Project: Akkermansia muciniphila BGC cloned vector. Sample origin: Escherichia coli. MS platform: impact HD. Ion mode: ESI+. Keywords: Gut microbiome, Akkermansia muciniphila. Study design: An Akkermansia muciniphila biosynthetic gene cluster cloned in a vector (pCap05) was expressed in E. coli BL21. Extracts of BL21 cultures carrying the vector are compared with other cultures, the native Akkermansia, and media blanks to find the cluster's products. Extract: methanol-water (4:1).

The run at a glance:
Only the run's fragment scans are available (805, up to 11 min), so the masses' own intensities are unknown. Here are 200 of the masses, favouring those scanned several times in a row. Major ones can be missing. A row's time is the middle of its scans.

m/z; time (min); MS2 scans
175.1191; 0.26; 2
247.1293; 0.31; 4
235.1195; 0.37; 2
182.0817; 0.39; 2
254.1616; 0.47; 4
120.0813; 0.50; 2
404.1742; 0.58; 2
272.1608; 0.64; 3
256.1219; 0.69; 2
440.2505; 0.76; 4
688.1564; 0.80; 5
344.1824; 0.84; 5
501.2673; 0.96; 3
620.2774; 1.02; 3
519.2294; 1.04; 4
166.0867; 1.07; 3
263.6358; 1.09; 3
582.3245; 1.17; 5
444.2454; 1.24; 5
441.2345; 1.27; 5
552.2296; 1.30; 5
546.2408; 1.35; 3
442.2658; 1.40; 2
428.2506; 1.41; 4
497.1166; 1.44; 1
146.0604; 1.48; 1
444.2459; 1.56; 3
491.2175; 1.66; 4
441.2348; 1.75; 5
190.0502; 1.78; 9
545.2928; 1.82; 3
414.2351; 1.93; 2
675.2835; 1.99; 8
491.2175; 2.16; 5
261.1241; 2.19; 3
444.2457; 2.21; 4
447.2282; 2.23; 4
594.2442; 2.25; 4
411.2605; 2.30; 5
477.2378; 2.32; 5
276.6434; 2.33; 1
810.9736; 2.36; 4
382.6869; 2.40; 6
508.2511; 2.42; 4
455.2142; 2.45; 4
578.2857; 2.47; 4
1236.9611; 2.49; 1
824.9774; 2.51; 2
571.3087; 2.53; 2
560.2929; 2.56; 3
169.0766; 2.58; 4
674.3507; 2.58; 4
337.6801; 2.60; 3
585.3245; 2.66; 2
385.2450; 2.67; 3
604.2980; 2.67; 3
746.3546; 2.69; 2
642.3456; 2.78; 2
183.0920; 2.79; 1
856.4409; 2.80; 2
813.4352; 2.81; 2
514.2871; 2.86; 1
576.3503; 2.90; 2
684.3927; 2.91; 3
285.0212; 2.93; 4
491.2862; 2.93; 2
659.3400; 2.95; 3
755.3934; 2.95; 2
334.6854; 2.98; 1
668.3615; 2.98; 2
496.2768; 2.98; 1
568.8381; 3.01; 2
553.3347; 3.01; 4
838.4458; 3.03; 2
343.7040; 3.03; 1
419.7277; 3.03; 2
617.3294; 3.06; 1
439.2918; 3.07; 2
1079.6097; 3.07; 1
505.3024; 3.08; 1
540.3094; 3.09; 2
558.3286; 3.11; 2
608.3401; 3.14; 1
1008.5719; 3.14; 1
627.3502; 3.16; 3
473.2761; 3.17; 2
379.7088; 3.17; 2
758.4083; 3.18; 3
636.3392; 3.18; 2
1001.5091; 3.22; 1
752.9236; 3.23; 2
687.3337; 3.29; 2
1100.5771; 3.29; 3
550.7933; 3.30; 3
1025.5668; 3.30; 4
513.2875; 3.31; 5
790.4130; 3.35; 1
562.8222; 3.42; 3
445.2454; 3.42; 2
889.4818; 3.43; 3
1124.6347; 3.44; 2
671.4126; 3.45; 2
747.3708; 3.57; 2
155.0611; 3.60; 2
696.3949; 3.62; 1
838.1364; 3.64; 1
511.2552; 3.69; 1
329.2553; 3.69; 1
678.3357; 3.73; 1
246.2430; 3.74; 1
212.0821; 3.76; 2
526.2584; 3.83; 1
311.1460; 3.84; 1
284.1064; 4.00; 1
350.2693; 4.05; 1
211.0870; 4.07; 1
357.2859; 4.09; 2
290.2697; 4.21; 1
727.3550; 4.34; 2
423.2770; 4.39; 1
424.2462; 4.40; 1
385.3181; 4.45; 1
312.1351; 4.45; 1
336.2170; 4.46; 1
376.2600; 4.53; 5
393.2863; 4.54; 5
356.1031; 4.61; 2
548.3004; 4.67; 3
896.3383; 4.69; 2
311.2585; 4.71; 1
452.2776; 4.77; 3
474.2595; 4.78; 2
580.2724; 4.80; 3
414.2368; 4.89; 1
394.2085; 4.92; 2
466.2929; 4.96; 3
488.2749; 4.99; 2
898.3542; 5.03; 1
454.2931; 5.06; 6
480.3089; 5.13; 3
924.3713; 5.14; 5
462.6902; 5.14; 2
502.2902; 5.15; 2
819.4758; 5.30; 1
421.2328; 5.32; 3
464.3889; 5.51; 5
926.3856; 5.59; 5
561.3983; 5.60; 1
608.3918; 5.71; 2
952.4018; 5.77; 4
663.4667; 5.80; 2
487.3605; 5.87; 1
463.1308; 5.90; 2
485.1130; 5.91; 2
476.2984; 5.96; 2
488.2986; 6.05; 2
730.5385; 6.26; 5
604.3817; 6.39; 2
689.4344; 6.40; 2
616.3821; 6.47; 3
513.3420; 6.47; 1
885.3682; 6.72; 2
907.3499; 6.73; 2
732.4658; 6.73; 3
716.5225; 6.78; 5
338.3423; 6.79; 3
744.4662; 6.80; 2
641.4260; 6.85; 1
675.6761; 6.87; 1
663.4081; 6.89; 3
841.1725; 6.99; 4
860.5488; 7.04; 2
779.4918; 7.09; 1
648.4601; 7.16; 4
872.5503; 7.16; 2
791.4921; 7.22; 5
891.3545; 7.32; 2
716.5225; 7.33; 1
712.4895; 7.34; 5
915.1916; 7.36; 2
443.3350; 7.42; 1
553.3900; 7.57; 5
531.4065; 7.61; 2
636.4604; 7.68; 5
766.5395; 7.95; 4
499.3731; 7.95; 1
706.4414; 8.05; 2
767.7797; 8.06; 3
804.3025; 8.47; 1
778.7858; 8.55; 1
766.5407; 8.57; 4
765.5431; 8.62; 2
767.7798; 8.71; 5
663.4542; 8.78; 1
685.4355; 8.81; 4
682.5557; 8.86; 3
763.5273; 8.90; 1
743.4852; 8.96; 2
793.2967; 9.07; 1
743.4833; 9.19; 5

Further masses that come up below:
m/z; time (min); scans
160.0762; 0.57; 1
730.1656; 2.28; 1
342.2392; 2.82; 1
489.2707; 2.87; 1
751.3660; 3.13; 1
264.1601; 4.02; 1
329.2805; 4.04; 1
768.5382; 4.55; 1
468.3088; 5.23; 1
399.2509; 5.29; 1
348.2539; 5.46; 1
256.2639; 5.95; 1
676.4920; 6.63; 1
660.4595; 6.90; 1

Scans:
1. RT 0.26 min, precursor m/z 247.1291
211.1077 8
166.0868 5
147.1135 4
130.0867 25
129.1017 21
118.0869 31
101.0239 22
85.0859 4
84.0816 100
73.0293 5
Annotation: Tentatively 6-amino-2-(3-carboxypropanoylamino)hexanoic acid, NCCCCC(NC(=O)CCC(=O)O)C(=O)O (C10H18N2O5, [M+H]+). Estimated probability 0.69. Likely class: Carboxylic acids and derivatives.
Annotated peaks:
- 211.1077 = C10H15N2O3+ (2 H2O lost)
- 166.0868 = C9H12NO2+
- 147.1135 = C6H15N2O2+ (C4H4O3 lost)
- 130.0867 = C6H12NO2+ (C4H7NO3 lost)
- 129.1017 = C6H13N2O+ (C4H6O4 lost)
- 118.0869 = C5H12NO2+ (C5H7NO3 lost)
- 101.0239 = C4H5O3+ (C6H14N2O2 lost)
- 84.0816 = C5H10N+ (C5H9NO5 lost)
- 73.0293 = C3H5O2+ (C7H14N2O3 lost)
Ranked candidates for C10H18N2O5 [M+H]+:
- 6-amino-2-(3-carboxypropanoylamino)hexanoic acid, NCCCCC(NC(=O)CCC(=O)O)C(=O)O: 69%
- something else: 31%

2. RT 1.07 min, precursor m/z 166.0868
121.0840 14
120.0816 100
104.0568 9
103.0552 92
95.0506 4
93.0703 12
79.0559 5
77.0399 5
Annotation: Neutral formula C9H11NO2 ([M+H]+); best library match Phenylalanine, SMILES NC(Cc1ccccc1)C(=O)O. Regioisomers cannot be ruled out by MS2. Compound class: Carboxylic acids and derivatives.
Annotated peaks:
- 120.0816 = C8H10N+ phenylalanine immonium
- 103.0552 = C8H7+ (CH5NO2 lost)
- 93.0703 = C7H9+ (piece *Cc1ccccc1)

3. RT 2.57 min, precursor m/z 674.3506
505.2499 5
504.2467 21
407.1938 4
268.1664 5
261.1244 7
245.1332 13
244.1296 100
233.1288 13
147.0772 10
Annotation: [M+H]+ of C32H47N7O9; a weak lead is CC(N)C(=O)NC(C(=O)N1CCCC1C(=O)NC(Cc1ccc(O)cc1)C(=O)N1CCCC1C(=O)NC(CCC(N)=O)C(=O)O)C(C)C or something close to it. Estimated probability 0.51.
Annotated peaks:
- 504.2467 = C24H34N5O7+ (C8H14N2O2 lost)
- 407.1938 = C19H27N4O6+
- 268.1664 = C13H22N3O3+
- 261.1244 = C14H17N2O3+
- 244.1296 = C10H18N3O4+
- 233.1288 = C13H17N2O2+
- 147.0772 = C5H11N2O3+

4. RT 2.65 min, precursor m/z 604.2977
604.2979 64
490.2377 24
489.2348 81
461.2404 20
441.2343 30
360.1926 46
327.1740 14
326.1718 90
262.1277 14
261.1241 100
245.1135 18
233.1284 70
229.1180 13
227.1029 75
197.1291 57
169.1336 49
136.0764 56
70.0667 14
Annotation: Likely beta-casochemotide-1, CC(C)C(NC(=O)C1CCCN1C(=O)C(N)Cc1ccc(O)cc1)C(=O)NC(CCC(=O)O)C(=O)N1CCCC1C(=O)O or a close isomer (C29H41N5O9, [M+H]+). Estimated probability 0.74. Likely class: Polypeptides.
Annotated peaks:
- 604.2979 = precursor
- 489.2348 = C24H33N4O7+ (C5H9NO2 lost)
- 461.2404 = C23H33N4O6+ (C6H9NO3 lost)
- 441.2343 = C20H33N4O7+ (C9H9NO2 lost)
- 360.1926 = C19H26N3O4+
- 326.1718 = C15H24N3O5+
- 261.1241 = C14H17N2O3+
- 245.1135 = C10H17N2O5+
- 233.1284 = C13H17N2O2+
- 229.1180 = C10H17N2O4+
- 227.1029 = C10H15N2O4+
- 197.1291 = C10H17N2O2+
- 169.1336 = C9H17N2O+
- 136.0764 = C8H10NO+

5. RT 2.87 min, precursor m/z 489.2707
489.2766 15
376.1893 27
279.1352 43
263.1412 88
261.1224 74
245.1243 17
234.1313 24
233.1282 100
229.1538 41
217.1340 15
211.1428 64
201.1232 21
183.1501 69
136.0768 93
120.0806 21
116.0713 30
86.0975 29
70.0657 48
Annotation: [M+H]+ of C25H36N4O6; a weak lead is CC(C)CC(N)C(=O)N1CCCC1C(=O)NC(Cc1ccc(O)cc1)C(=O)N1CCCC1C(=O)O or something close to it. Estimated probability 0.52. Likely class: Polypeptides.
Annotated peaks:
- 489.2766 = precursor
- 279.1352 = C14H19N2O4+
- 263.1412 = C17H17N3+•
- 245.1243 = C9H17N4O4+
- 233.1282 = C13H17N2O2+
- 217.1340 = C13H17N2O+
- 201.1232 = C9H17N2O3+
- 183.1501 = C10H19N2O+
- 136.0768 = C8H10NO+
- 120.0806 = C8H10N+
- 116.0713 = C5H10NO2+
- 86.0975 = C5H12N+
- 70.0657 = C4H8N+
Ranked candidates for C25H36N4O6 [M+H]+:
- CC(C)CC(N)C(=O)N1CCCC1C(=O)NC(Cc1ccc(O)cc1)C(=O)N1CCCC1C(=O)O: 20%
- CCC(C)C(N)C(=O)N1CCCC1C(=O)NC(Cc1ccc(O)cc1)C(=O)N1CCCC1C(=O)O (in silico): 4%
- something else: 76%

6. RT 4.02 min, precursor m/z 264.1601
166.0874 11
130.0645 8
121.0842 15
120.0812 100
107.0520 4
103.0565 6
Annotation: [M+H]+ of C15H21NO3; a weak lead is 2-(4-methylpentanoylamino)-3-phenylpropanoic acid, CC(C)CCC(=O)NC(Cc1ccccc1)C(=O)O or something close to it. Estimated probability 0.53. Likely class: Carboxylic acids and derivatives.
Annotated peaks:
- 166.0874 = C9H12NO2+ (C6H10O lost)
- 130.0645 = C9H8N+ (C6H14O3 lost)
- 120.0812 = C8H10N+ (C7H12O3 lost)

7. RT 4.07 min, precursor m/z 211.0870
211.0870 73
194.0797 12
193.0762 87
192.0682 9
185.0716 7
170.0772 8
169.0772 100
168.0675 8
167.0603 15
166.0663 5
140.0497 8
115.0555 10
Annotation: [M+H]+ of 1-acetyl beta carboline (C13H10N2O); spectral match. c12ccccc1c1ccnc(C(C)=O)c1[nH]2 Stereochemistry is not determined. (Alkaloids and derivatives > Harmala alkaloids).
Annotated peaks:
- 211.0870 = precursor
- 193.0762 = C13H9N2+ (H2O lost)
- 185.0716 = C11H9N2O+ (C2H2 lost)
- 169.0772 = C11H9N2+ (C2H2O lost)
- 167.0603 = C11H7N2+ (C2H4O lost)
- 166.0663 = C12H8N+ (CH3NO lost)

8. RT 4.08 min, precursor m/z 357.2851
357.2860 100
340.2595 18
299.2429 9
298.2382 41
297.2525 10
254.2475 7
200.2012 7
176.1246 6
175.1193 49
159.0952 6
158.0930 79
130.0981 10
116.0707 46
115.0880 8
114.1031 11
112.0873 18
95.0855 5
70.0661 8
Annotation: Arg-C12:0, C18H36N4O3, [M+H]+, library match (level 2). SMILES CCCCCCCCCCCC(=O)NC(CCCN=C(N)N)C(=O)O Branching and double-bond position are not determined by this spectrum. Compound class: Carboxylic acids and derivatives.
Annotated peaks:
- 357.2860 = precursor
- 340.2595 = C18H34N3O3+ (NH3 lost)
- 298.2382 = C17H32NO3+ (CH5N3 lost)
- 254.2475 = C16H32NO+ (C2H5N3O2 lost)
- 200.2012 = C12H26NO+ (C6H11N3O2 lost)
- 175.1193 = C6H15N4O2+ (C12H22O lost)
- 158.0930 = C6H12N3O2+ (C12H25NO lost)
- 130.0981 = C5H12N3O+
- 116.0707 = C5H10NO2+
- 114.1031 = C5H12N3+
- 112.0873 = C5H10N3+
- 95.0855 = C7H11+

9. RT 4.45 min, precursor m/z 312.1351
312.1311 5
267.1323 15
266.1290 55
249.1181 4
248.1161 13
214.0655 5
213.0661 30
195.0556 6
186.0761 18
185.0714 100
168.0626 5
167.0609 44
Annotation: Tentatively CC(C)C(NC(=O)c1cc2c(cn1)[nH]c1ccccc12)C(=O)O (C17H17N3O3, [M+H]+). Estimated probability 0.58.
Annotated peaks:
- 266.1290 = C16H16N3O+ (CH2O2 lost)
- 248.1161 = C13H16N2O3+•
- 213.0661 = C12H9N2O2+ (C5H9NO lost)
- 195.0556 = C12H7N2O+ (C5H11NO2 lost)
- 185.0714 = C11H9N2O+ (C6H9NO2 lost)
- 167.0609 = C11H7N2+ (C6H11NO3 lost)
Ranked candidates for C17H17N3O3 [M+H]+:
- CC(C)C(NC(=O)c1cc2c(cn1)[nH]c1ccccc12)C(=O)O: 58%
- CC(C)C(NC(=O)c1nccc2c1[nH]c1ccccc12)C(=O)O (in silico): 5%
- something else: 37%

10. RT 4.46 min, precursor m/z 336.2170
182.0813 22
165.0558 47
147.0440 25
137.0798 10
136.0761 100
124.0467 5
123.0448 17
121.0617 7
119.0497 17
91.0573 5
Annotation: Putatively C10:0 N-Acyl Tyrosine (C19H29NO4, [M+H]+): CCCCCCCCCC(=O)NC(Cc1ccc(O)cc1)C(=O)O. Belongs to Organic acids and derivatives / Carboxylic acids and derivatives.
Annotated peaks:
- 182.0813 = C9H12NO3+ (piece *NC(Cc1ccc(O)cc1)C(=O)O)
- 165.0558 = C9H9O3+ (piece *C(Cc1ccc(O)cc1)C(=O)O)
- 147.0440 = C9H7O2+ (C10H23NO2 lost)
- 136.0761 = C8H10NO+ tyrosine immonium
- 123.0448 = C7H7O2+
- 119.0497 = C8H7O+

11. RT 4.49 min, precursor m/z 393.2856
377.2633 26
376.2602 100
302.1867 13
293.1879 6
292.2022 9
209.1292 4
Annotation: Tentatively CC(C)(C)C(=O)Nc1cc(NC(=O)C(C)(C)C)cc(NC(=O)C(C)(C)C)c1 (C21H33N3O3, [M+NH4]+). Estimated probability 0.67. Likely class: Benzene and substituted derivatives.
Annotated peaks:
- 376.2602 = C21H34N3O3+ (NH3 lost)
- 293.1879 = C16H25N2O3+ (C5H12N2 lost)
- 292.2022 = C16H26N3O2+ (C5H11NO lost)
- 209.1292 = C11H17N2O2+ (C10H20N2O lost)
Ranked candidates for C21H33N3O3 [M+NH4]+:
- CC(C)(C)C(=O)Nc1cc(NC(=O)C(C)(C)C)cc(NC(=O)C(C)(C)C)c1: 67%
- N-[3,5-bis(2-methylbutanoylamino)phenyl]-2-methylbutanamide, CCC(C)C(=O)Nc1cc(NC(=O)C(C)CC)cc(NC(=O)C(C)CC)c1: 5%
- something else: 28%

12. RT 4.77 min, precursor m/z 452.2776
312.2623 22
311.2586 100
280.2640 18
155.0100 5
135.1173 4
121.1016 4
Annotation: LPE 16:1, C21H42NO7P, [M+H]+; lysophosphatidylethanolamine by its class-specific fragments.
Annotated peaks:
- 311.2586 = C19H35O3+ (C2H8NO4P lost)
- 280.2640 = C18H34NO+ (C3H9O6P lost)
- 155.0100 = C3H8O5P+
- 135.1173 = C10H15+
- 121.1016 = C9H13+

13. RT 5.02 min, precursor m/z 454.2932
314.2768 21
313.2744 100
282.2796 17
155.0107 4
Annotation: lysophosphatidylethanolamine; LPE 16:0; C21H44NO7P; [M+H]+.
Annotated peaks:
- 313.2744 = C19H37O3+ (C2H8NO4P lost)
- 282.2796 = C18H36NO+ (C3H9O6P lost)
- 155.0107 = C3H8O5P+

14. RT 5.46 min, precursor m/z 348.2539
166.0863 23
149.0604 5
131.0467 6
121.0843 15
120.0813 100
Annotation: [M+H]+, C21H33NO3, CCCCCCCCCCCC(=O)NC(Cc1ccccc1)C(=O)O, N-Dodecanoylphenylalanine [level 2] Chain isomers are possible.
Annotated peaks:
- 166.0863 = C9H12NO2+ (C12H22O lost)
- 149.0604 = C9H9O2+ (C12H25NO lost)
- 120.0813 = C8H10N+

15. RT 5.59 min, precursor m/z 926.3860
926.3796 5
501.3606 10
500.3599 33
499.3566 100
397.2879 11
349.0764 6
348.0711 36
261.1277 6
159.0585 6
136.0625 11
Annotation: Likely CCCCCCCCCCCCCCCC(=O)SCCNC(=O)CCNC(=O)C(O)C(C)(C)COP(=O)(O)OP(=O)(O)OCC1OC(n2cnc3c(N)ncnc32)C(O)C1O or a close isomer (C37H65N7O14P2S, [M+H]+). Estimated probability 0.78. Likely class: Fatty Acyls.
Annotated peaks:
- 926.3796 = precursor
- 159.0585 = C6H11N2OS+
- 136.0625 = C5H6N5+

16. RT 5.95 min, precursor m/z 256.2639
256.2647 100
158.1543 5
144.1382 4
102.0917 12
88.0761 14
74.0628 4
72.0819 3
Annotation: Likely amylamine-C11:0, CCCCCCCCCCC(=O)NCCCCC or a close isomer (C16H33NO, [M+H]+). Estimated probability 0.71. Likely class: Fatty Acyls.
Annotated peaks:
- 256.2647 = precursor
- 158.1543 = C9H20NO+ (C7H14 lost)
- 144.1382 = C8H18NO+ (C8H16 lost)
- 102.0917 = C5H12NO+ (C11H22 lost)
- 88.0761 = C4H10NO+ (C12H24 lost)
- 72.0819 = C4H10N+ (C12H24O lost)

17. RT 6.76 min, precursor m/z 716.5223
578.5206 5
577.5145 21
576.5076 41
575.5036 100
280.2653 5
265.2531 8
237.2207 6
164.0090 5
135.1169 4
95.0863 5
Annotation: [M+H]+ of PE 34:2, C39H74NO8P (rule-based lipid annotation). Sum composition; the individual chains are not resolved.
Annotated peaks:
- 575.5036 = C37H67O4+ (C2H8NO4P lost)
- 280.2653 = C18H34NO+
- 265.2531 = C18H33O+
- 237.2207 = C16H29O+
- 135.1169 = C10H15+
- 95.0863 = C7H11+

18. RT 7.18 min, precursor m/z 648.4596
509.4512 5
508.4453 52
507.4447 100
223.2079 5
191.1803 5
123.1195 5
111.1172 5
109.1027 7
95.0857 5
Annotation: PE 29:1, C34H66NO8P, [M+H]+; phosphatidylethanolamine by its class-specific fragments.
Annotated peaks:
- 191.1803 = C14H23+
- 111.1172 = C8H15+
- 95.0857 = C7H11+

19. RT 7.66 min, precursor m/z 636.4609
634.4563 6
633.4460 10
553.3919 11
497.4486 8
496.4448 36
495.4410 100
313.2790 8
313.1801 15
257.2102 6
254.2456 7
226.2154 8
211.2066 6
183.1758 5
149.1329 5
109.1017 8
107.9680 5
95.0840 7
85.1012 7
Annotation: Level 3: PE 28:0 | C33H66NO8P | [M+H]+. Only the total of carbons and double bonds is known.
Annotated peaks:
- 553.3919 = C31H56NO5P+•
- 495.4410 = C31H59O4+ (C2H8NO4P lost)
- 313.1801 = C20H25O3+
- 211.2066 = C14H27O+
- 183.1758 = C12H23O+
- 149.1329 = C11H17+
- 109.1017 = C8H13+
- 85.1012 = C6H13+

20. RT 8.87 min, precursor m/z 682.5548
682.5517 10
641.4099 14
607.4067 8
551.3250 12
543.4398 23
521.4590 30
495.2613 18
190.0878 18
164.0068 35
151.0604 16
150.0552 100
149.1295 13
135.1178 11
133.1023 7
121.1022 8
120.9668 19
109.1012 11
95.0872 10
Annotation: Tentatively CC(C)=CCCC(C)=CCCC(C)=CCCC(C)=CCCC(C)=CCCC(C)=CCCC(C)=CCCC(C)=CCc1cc(C(=O)O)ccc1N (C47H71NO2, [M+H]+).

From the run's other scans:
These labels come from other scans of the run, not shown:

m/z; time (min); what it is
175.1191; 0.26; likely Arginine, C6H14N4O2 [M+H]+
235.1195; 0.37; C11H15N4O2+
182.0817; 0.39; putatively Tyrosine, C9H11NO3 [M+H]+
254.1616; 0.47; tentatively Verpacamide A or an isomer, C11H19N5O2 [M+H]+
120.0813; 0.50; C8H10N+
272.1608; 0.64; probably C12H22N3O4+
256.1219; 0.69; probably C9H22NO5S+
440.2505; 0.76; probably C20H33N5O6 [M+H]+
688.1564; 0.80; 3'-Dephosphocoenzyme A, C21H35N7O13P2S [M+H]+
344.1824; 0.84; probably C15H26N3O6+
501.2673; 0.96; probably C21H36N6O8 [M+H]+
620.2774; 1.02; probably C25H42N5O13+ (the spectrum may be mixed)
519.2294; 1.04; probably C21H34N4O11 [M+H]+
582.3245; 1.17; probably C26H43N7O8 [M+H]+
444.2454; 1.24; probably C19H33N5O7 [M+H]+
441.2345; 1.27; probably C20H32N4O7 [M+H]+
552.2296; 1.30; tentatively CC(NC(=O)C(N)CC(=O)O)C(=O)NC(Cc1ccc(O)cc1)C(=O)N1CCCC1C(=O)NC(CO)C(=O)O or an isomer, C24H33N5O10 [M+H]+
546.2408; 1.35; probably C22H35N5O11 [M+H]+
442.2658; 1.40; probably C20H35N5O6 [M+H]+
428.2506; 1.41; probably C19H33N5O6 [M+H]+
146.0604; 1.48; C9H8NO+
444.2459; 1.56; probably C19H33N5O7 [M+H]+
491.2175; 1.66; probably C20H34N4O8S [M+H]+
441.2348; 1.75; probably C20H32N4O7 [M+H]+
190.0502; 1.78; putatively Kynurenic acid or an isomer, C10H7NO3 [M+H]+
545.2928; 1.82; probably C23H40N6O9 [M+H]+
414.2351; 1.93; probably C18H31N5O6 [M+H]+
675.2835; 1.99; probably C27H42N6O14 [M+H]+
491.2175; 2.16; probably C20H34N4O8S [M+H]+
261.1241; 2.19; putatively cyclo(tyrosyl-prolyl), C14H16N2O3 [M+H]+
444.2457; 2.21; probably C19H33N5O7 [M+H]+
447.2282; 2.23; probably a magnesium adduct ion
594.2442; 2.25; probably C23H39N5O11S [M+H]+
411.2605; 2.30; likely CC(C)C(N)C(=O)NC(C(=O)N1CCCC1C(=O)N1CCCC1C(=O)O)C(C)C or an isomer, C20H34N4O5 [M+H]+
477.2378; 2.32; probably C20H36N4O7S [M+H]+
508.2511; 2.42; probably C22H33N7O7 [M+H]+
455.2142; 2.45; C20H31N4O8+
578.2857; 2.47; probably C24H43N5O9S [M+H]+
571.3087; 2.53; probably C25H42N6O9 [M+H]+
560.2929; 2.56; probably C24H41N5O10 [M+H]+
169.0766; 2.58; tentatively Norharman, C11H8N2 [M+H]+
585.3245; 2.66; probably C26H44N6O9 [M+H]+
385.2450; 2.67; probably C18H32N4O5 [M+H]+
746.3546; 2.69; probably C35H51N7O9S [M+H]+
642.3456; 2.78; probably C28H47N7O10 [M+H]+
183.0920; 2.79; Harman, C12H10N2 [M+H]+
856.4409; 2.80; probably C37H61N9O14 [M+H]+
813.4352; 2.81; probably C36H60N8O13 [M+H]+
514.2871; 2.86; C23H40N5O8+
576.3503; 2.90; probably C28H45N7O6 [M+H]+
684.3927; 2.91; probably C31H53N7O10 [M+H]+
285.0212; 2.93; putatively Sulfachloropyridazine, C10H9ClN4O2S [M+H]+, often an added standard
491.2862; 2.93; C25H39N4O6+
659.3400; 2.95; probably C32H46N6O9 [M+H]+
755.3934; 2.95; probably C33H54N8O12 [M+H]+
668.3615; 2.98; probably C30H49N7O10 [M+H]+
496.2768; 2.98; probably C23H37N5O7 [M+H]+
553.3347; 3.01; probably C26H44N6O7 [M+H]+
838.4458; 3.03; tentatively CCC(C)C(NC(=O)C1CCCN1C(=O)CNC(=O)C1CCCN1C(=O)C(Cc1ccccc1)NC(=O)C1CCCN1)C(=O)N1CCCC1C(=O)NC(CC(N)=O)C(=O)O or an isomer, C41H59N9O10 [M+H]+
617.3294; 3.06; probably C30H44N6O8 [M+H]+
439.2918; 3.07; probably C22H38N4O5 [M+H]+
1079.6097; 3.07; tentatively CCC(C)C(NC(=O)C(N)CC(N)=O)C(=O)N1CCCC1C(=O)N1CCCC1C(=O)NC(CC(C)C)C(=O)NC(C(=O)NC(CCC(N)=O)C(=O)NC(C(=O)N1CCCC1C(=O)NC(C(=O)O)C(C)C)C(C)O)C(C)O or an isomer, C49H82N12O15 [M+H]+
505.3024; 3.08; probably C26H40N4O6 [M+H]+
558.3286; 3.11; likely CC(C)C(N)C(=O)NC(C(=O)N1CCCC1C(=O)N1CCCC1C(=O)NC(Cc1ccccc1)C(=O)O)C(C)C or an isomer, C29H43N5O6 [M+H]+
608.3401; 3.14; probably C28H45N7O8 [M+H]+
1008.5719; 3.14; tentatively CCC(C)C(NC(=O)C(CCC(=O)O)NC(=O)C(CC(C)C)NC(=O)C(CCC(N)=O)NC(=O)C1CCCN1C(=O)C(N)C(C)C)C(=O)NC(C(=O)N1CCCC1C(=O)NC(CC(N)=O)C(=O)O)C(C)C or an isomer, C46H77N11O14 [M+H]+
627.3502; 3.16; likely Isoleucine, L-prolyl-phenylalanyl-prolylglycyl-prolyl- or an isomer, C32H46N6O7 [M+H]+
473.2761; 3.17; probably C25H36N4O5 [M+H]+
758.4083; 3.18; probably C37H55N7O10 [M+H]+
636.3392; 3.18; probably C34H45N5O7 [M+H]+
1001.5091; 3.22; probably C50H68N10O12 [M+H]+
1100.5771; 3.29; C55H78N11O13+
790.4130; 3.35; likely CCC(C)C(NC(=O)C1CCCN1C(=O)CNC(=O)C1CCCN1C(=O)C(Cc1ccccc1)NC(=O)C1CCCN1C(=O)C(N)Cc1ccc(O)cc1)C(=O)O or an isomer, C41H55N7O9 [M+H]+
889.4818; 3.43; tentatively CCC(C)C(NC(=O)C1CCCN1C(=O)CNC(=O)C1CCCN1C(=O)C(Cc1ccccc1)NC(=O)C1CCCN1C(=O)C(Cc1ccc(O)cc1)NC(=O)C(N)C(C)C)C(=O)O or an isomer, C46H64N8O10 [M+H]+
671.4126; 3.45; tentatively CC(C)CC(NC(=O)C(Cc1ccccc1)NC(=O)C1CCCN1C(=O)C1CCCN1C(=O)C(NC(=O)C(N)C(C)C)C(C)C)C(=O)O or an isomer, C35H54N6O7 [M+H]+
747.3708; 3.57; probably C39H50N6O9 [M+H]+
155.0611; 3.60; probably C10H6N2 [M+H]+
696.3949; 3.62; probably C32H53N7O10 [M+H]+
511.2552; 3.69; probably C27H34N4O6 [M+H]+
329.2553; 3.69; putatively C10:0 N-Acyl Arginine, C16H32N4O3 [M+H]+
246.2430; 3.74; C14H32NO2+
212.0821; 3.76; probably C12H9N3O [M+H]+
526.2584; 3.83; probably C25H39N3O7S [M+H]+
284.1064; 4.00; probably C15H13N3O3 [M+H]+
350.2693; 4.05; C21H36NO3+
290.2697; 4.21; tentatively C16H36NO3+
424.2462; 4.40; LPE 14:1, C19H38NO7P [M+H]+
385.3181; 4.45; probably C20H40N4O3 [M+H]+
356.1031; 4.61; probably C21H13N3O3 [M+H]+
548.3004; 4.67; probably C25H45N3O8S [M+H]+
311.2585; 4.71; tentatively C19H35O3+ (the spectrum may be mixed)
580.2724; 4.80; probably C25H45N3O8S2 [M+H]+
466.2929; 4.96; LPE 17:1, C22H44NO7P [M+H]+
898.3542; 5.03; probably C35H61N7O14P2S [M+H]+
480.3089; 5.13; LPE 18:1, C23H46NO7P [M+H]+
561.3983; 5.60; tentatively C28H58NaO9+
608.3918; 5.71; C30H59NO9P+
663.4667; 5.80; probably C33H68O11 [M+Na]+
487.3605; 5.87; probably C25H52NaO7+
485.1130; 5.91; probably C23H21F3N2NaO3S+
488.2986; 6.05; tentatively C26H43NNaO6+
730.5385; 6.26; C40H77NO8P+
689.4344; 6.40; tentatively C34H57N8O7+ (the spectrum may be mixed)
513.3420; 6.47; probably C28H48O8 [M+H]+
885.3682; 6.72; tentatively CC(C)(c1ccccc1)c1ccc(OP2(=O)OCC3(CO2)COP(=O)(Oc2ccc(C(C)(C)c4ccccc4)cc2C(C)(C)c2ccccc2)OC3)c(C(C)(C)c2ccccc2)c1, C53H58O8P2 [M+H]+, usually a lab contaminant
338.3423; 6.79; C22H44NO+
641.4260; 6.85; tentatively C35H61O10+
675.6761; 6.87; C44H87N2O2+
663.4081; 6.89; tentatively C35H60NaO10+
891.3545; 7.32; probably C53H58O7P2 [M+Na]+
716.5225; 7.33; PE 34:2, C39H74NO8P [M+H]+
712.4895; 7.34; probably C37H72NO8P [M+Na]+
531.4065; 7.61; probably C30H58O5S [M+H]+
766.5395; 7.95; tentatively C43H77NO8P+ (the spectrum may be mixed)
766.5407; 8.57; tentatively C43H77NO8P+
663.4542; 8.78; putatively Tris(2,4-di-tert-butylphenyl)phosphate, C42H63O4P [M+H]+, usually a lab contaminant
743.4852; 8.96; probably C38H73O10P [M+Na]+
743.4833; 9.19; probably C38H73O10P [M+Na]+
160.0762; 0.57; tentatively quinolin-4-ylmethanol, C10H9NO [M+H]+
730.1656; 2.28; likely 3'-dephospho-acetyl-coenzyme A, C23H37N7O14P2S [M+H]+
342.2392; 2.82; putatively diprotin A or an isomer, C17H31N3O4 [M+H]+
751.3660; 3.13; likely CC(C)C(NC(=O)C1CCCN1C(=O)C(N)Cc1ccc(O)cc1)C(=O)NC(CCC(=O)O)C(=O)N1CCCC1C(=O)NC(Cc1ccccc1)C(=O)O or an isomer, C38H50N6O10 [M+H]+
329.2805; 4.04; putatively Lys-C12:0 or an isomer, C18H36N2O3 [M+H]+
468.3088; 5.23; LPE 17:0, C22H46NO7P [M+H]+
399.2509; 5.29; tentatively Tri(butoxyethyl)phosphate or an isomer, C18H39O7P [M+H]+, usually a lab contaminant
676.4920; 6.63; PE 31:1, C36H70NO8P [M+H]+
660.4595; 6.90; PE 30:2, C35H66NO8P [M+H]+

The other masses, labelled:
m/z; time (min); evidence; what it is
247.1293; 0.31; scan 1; tentatively 6-amino-2-(3-carboxypropanoylamino)hexanoic acid, C10H18N2O5 [M+H]+
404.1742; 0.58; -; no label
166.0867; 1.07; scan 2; putatively Phenylalanine, C9H11NO2 [M+H]+
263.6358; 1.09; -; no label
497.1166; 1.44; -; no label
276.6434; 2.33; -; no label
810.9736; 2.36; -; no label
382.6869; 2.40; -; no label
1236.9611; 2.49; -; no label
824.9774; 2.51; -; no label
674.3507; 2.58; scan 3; tentatively CC(N)C(=O)NC(C(=O)N1CCCC1C(=O)NC(Cc1ccc(O)cc1)C(=O)N1CCCC1C(=O)NC(CCC(N)=O)C(=O)O)C(C)C or an isomer, C32H47N7O9 [M+H]+
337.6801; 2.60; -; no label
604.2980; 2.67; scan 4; likely beta-casochemotide-1 or an isomer, C29H41N5O9 [M+H]+
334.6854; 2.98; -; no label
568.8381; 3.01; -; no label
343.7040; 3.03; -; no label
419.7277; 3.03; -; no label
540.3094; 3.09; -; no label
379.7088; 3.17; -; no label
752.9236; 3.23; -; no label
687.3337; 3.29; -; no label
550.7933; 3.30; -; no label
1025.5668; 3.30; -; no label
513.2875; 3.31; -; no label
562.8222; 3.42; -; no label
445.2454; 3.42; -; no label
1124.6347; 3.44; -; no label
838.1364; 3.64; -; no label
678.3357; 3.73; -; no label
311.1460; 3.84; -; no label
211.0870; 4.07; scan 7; putatively 1-acetyl beta carboline, C13H10N2O [M+H]+
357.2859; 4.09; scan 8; putatively Arg-C12:0 or an isomer, C18H36N4O3 [M+H]+
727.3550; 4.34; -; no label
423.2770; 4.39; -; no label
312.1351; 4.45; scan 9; tentatively CC(C)C(NC(=O)c1cc2c(cn1)[nH]c1ccccc12)C(=O)O, C17H17N3O3 [M+H]+
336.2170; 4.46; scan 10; putatively C10:0 N-Acyl Tyrosine, C19H29NO4 [M+H]+
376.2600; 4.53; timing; probably [M+H]+ of the molecule that gives 393.2863 (C21H33N3O3), usually a lab contaminant
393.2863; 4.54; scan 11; tentatively CC(C)(C)C(=O)Nc1cc(NC(=O)C(C)(C)C)cc(NC(=O)C(C)(C)C)c1, C21H33N3O3 [M+NH4]+, usually a lab contaminant
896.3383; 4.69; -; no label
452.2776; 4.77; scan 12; LPE 16:1, C21H42NO7P [M+H]+
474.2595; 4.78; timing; probably [M+Na]+ of the molecule that gives 452.2776 (LPE 16:1)
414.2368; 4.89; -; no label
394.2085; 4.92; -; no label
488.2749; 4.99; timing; probably [M+Na]+ of the molecule that gives 466.2929 (LPE 17:1)
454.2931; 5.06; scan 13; LPE 16:0, C21H44NO7P [M+H]+
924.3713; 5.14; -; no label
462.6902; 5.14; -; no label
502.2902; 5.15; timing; probably [M+Na]+ of the molecule that gives 480.3089 (LPE 18:1)
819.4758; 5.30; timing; probably [2M+Na]+ of the molecule that gives 399.2509 (tentatively Tri(butoxyethyl)phosphate or an isomer), usually a lab contaminant
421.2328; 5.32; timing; probably [M+Na]+ of the molecule that gives 399.2509 (tentatively Tri(butoxyethyl)phosphate or an isomer), usually a lab contaminant
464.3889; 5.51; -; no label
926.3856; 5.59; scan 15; likely CCCCCCCCCCCCCCCC(=O)SCCNC(=O)CCNC(=O)C(O)C(C)(C)COP(=O)(O)OP(=O)(O)OCC1OC(n2cnc3c(N)ncnc32)C(O)C1O or an isomer, C37H65N7O14P2S [M+H]+
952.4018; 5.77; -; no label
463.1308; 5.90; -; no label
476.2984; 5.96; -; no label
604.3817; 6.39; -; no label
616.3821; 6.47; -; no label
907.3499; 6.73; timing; probably [M+Na]+ of the molecule that gives 885.3682 (C53H58O8P2), usually a lab contaminant
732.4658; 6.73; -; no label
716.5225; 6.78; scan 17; PE 34:2, C39H74NO8P [M+H]+
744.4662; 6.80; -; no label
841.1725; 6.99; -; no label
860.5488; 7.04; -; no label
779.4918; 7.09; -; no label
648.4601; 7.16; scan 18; PE 29:1, C34H66NO8P [M+H]+
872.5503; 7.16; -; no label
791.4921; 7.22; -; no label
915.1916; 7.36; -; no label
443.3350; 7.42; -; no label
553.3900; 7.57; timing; probably [M+Na]+ of the molecule that gives 531.4065 (C30H58O5S)
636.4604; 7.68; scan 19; PE 28:0, C33H66NO8P [M+H]+
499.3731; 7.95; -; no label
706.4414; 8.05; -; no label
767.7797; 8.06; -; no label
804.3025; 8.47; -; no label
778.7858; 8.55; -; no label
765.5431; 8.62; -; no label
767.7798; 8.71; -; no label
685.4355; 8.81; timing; probably [M+Na]+ of the molecule that gives 663.4542 (putatively Tris(2,4-di-tert-butylphenyl)phosphate), usually a lab contaminant
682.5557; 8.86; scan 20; tentatively CC(C)=CCCC(C)=CCCC(C)=CCCC(C)=CCCC(C)=CCCC(C)=CCCC(C)=CCCC(C)=CCc1cc(C(=O)O)ccc1N, C47H71NO2 [M+H]+
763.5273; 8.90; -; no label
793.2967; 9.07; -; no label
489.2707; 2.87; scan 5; tentatively CC(C)CC(N)C(=O)N1CCCC1C(=O)NC(Cc1ccc(O)cc1)C(=O)N1CCCC1C(=O)O or an isomer, C25H36N4O6 [M+H]+
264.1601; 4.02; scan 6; tentatively 2-(4-methylpentanoylamino)-3-phenylpropanoic acid or an isomer, C15H21NO3 [M+H]+
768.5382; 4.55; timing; probably [2M+NH4]+ of the molecule that gives 393.2863 (C21H33N3O3), usually a lab contaminant
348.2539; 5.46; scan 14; putatively N-Dodecanoylphenylalanine or an isomer, C21H33NO3 [M+H]+
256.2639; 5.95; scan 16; likely amylamine-C11:0 or an isomer, C16H33NO [M+H]+

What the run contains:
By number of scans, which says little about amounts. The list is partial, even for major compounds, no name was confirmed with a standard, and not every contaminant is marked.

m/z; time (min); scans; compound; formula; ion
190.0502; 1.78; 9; putatively Kynurenic acid or an isomer; C10H7NO3; [M+H]+
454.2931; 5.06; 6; LPE 16:0; C21H44NO7P; [M+H]+
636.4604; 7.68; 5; PE 28:0; C33H66NO8P; [M+H]+
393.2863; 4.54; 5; tentatively CC(C)(C)C(=O)Nc1cc(NC(=O)C(C)(C)C)cc(NC(=O)C(C)(C)C)c1, usually a lab contaminant; C21H33N3O3; [M+NH4]+
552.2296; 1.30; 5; tentatively CC(NC(=O)C(N)CC(=O)O)C(=O)NC(Cc1ccc(O)cc1)C(=O)N1CCCC1C(=O)NC(CO)C(=O)O or an isomer; C24H33N5O10; [M+H]+
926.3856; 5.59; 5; likely CCCCCCCCCCCCCCCC(=O)SCCNC(=O)CCNC(=O)C(O)C(C)(C)COP(=O)(O)OP(=O)(O)OCC1OC(n2cnc3c(N)ncnc32)C(O)C1O or an isomer; C37H65N7O14P2S; [M+H]+
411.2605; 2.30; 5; likely CC(C)C(N)C(=O)NC(C(=O)N1CCCC1C(=O)N1CCCC1C(=O)O)C(C)C or an isomer; C20H34N4O5; [M+H]+
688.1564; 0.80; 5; 3'-Dephosphocoenzyme A; C21H35N7O13P2S; [M+H]+
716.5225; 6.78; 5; PE 34:2; C39H74NO8P; [M+H]+
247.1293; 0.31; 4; tentatively 6-amino-2-(3-carboxypropanoylamino)hexanoic acid; C10H18N2O5; [M+H]+
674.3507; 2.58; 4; tentatively CC(N)C(=O)NC(C(=O)N1CCCC1C(=O)NC(Cc1ccc(O)cc1)C(=O)N1CCCC1C(=O)NC(CCC(N)=O)C(=O)O)C(C)C or an isomer; C32H47N7O9; [M+H]+
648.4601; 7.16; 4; PE 29:1; C34H66NO8P; [M+H]+
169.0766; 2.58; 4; tentatively Norharman; C11H8N2; [M+H]+
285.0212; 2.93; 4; putatively Sulfachloropyridazine, often an added standard; C10H9ClN4O2S; [M+H]+
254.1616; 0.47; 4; tentatively Verpacamide A or an isomer; C11H19N5O2; [M+H]+
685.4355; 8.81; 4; putatively Tris(2,4-di-tert-butylphenyl)phosphate, usually a lab contaminant; C42H63O4P; probably [M+Na]+
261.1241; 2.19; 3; putatively cyclo(tyrosyl-prolyl); C14H16N2O3; [M+H]+
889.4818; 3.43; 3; tentatively CCC(C)C(NC(=O)C1CCCN1C(=O)CNC(=O)C1CCCN1C(=O)C(Cc1ccccc1)NC(=O)C1CCCN1C(=O)C(Cc1ccc(O)cc1)NC(=O)C(N)C(C)C)C(=O)O or an isomer; C46H64N8O10; [M+H]+
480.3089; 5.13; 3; LPE 18:1; C23H46NO7P; [M+H]+
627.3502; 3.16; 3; likely Isoleucine, L-prolyl-phenylalanyl-prolylglycyl-prolyl- or an isomer; C32H46N6O7; [M+H]+
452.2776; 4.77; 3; LPE 16:1; C21H42NO7P; [M+H]+
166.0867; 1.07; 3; putatively Phenylalanine; C9H11NO2; [M+H]+
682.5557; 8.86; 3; tentatively CC(C)=CCCC(C)=CCCC(C)=CCCC(C)=CCCC(C)=CCCC(C)=CCCC(C)=CCCC(C)=CCc1cc(C(=O)O)ccc1N; C47H71NO2; [M+H]+
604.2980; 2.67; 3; likely beta-casochemotide-1 or an isomer; C29H41N5O9; [M+H]+
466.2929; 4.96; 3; LPE 17:1; C22H44NO7P; [M+H]+
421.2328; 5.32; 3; tentatively Tri(butoxyethyl)phosphate or an isomer, usually a lab contaminant; C18H39O7P; probably [M+Na]+
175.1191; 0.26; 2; likely Arginine; C6H14N4O2; [M+H]+
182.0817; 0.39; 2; putatively Tyrosine; C9H11NO3; [M+H]+
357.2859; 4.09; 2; putatively Arg-C12:0 or an isomer; C18H36N4O3; [M+H]+
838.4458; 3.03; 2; tentatively CCC(C)C(NC(=O)C1CCCN1C(=O)CNC(=O)C1CCCN1C(=O)C(Cc1ccccc1)NC(=O)C1CCCN1)C(=O)N1CCCC1C(=O)NC(CC(N)=O)C(=O)O or an isomer; C41H59N9O10; [M+H]+
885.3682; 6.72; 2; tentatively CC(C)(c1ccccc1)c1ccc(OP2(=O)OCC3(CO2)COP(=O)(Oc2ccc(C(C)(C)c4ccccc4)cc2C(C)(C)c2ccccc2)OC3)c(C(C)(C)c2ccccc2)c1, usually a lab contaminant; C53H58O8P2; [M+H]+
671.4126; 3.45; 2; tentatively CC(C)CC(NC(=O)C(Cc1ccccc1)NC(=O)C1CCCN1C(=O)C1CCCN1C(=O)C(NC(=O)C(N)C(C)C)C(C)C)C(=O)O or an isomer; C35H54N6O7; [M+H]+
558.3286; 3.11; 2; likely CC(C)C(N)C(=O)NC(C(=O)N1CCCC1C(=O)N1CCCC1C(=O)NC(Cc1ccccc1)C(=O)O)C(C)C or an isomer; C29H43N5O6; [M+H]+
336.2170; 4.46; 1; putatively C10:0 N-Acyl Tyrosine; C19H29NO4; [M+H]+
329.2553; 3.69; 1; putatively C10:0 N-Acyl Arginine; C16H32N4O3; [M+H]+
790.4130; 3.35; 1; likely CCC(C)C(NC(=O)C1CCCN1C(=O)CNC(=O)C1CCCN1C(=O)C(Cc1ccccc1)NC(=O)C1CCCN1C(=O)C(N)Cc1ccc(O)cc1)C(=O)O or an isomer; C41H55N7O9; [M+H]+
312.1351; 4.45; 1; tentatively CC(C)C(NC(=O)c1cc2c(cn1)[nH]c1ccccc12)C(=O)O; C17H17N3O3; [M+H]+
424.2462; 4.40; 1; LPE 14:1; C19H38NO7P; [M+H]+
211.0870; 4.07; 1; putatively 1-acetyl beta carboline; C13H10N2O; [M+H]+
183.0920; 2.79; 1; Harman; C12H10N2; [M+H]+
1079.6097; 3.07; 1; tentatively CCC(C)C(NC(=O)C(N)CC(N)=O)C(=O)N1CCCC1C(=O)N1CCCC1C(=O)NC(CC(C)C)C(=O)NC(C(=O)NC(CCC(N)=O)C(=O)NC(C(=O)N1CCCC1C(=O)NC(C(=O)O)C(C)C)C(C)O)C(C)O or an isomer; C49H82N12O15; [M+H]+
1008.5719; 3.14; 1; tentatively CCC(C)C(NC(=O)C(CCC(=O)O)NC(=O)C(CC(C)C)NC(=O)C(CCC(N)=O)NC(=O)C1CCCN1C(=O)C(N)C(C)C)C(=O)NC(C(=O)N1CCCC1C(=O)NC(CC(N)=O)C(=O)O)C(C)C or an isomer; C46H77N11O14; [M+H]+
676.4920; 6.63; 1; PE 31:1; C36H70NO8P; [M+H]+
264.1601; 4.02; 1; tentatively 2-(4-methylpentanoylamino)-3-phenylpropanoic acid or an isomer; C15H21NO3; [M+H]+
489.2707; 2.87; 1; tentatively CC(C)CC(N)C(=O)N1CCCC1C(=O)NC(Cc1ccc(O)cc1)C(=O)N1CCCC1C(=O)O or an isomer; C25H36N4O6; [M+H]+
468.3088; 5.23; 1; LPE 17:0; C22H46NO7P; [M+H]+
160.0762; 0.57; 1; tentatively quinolin-4-ylmethanol; C10H9NO; [M+H]+
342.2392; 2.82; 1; putatively diprotin A or an isomer; C17H31N3O4; [M+H]+
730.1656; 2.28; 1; likely 3'-dephospho-acetyl-coenzyme A; C23H37N7O14P2S; [M+H]+
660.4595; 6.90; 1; PE 30:2; C35H66NO8P; [M+H]+
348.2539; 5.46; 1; putatively N-Dodecanoylphenylalanine or an isomer; C21H33NO3; [M+H]+
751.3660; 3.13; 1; likely CC(C)C(NC(=O)C1CCCN1C(=O)C(N)Cc1ccc(O)cc1)C(=O)NC(CCC(=O)O)C(=O)N1CCCC1C(=O)NC(Cc1ccccc1)C(=O)O or an isomer; C38H50N6O10; [M+H]+
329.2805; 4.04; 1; putatively Lys-C12:0 or an isomer; C18H36N2O3; [M+H]+
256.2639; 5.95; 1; likely amylamine-C11:0 or an isomer; C16H33NO; [M+H]+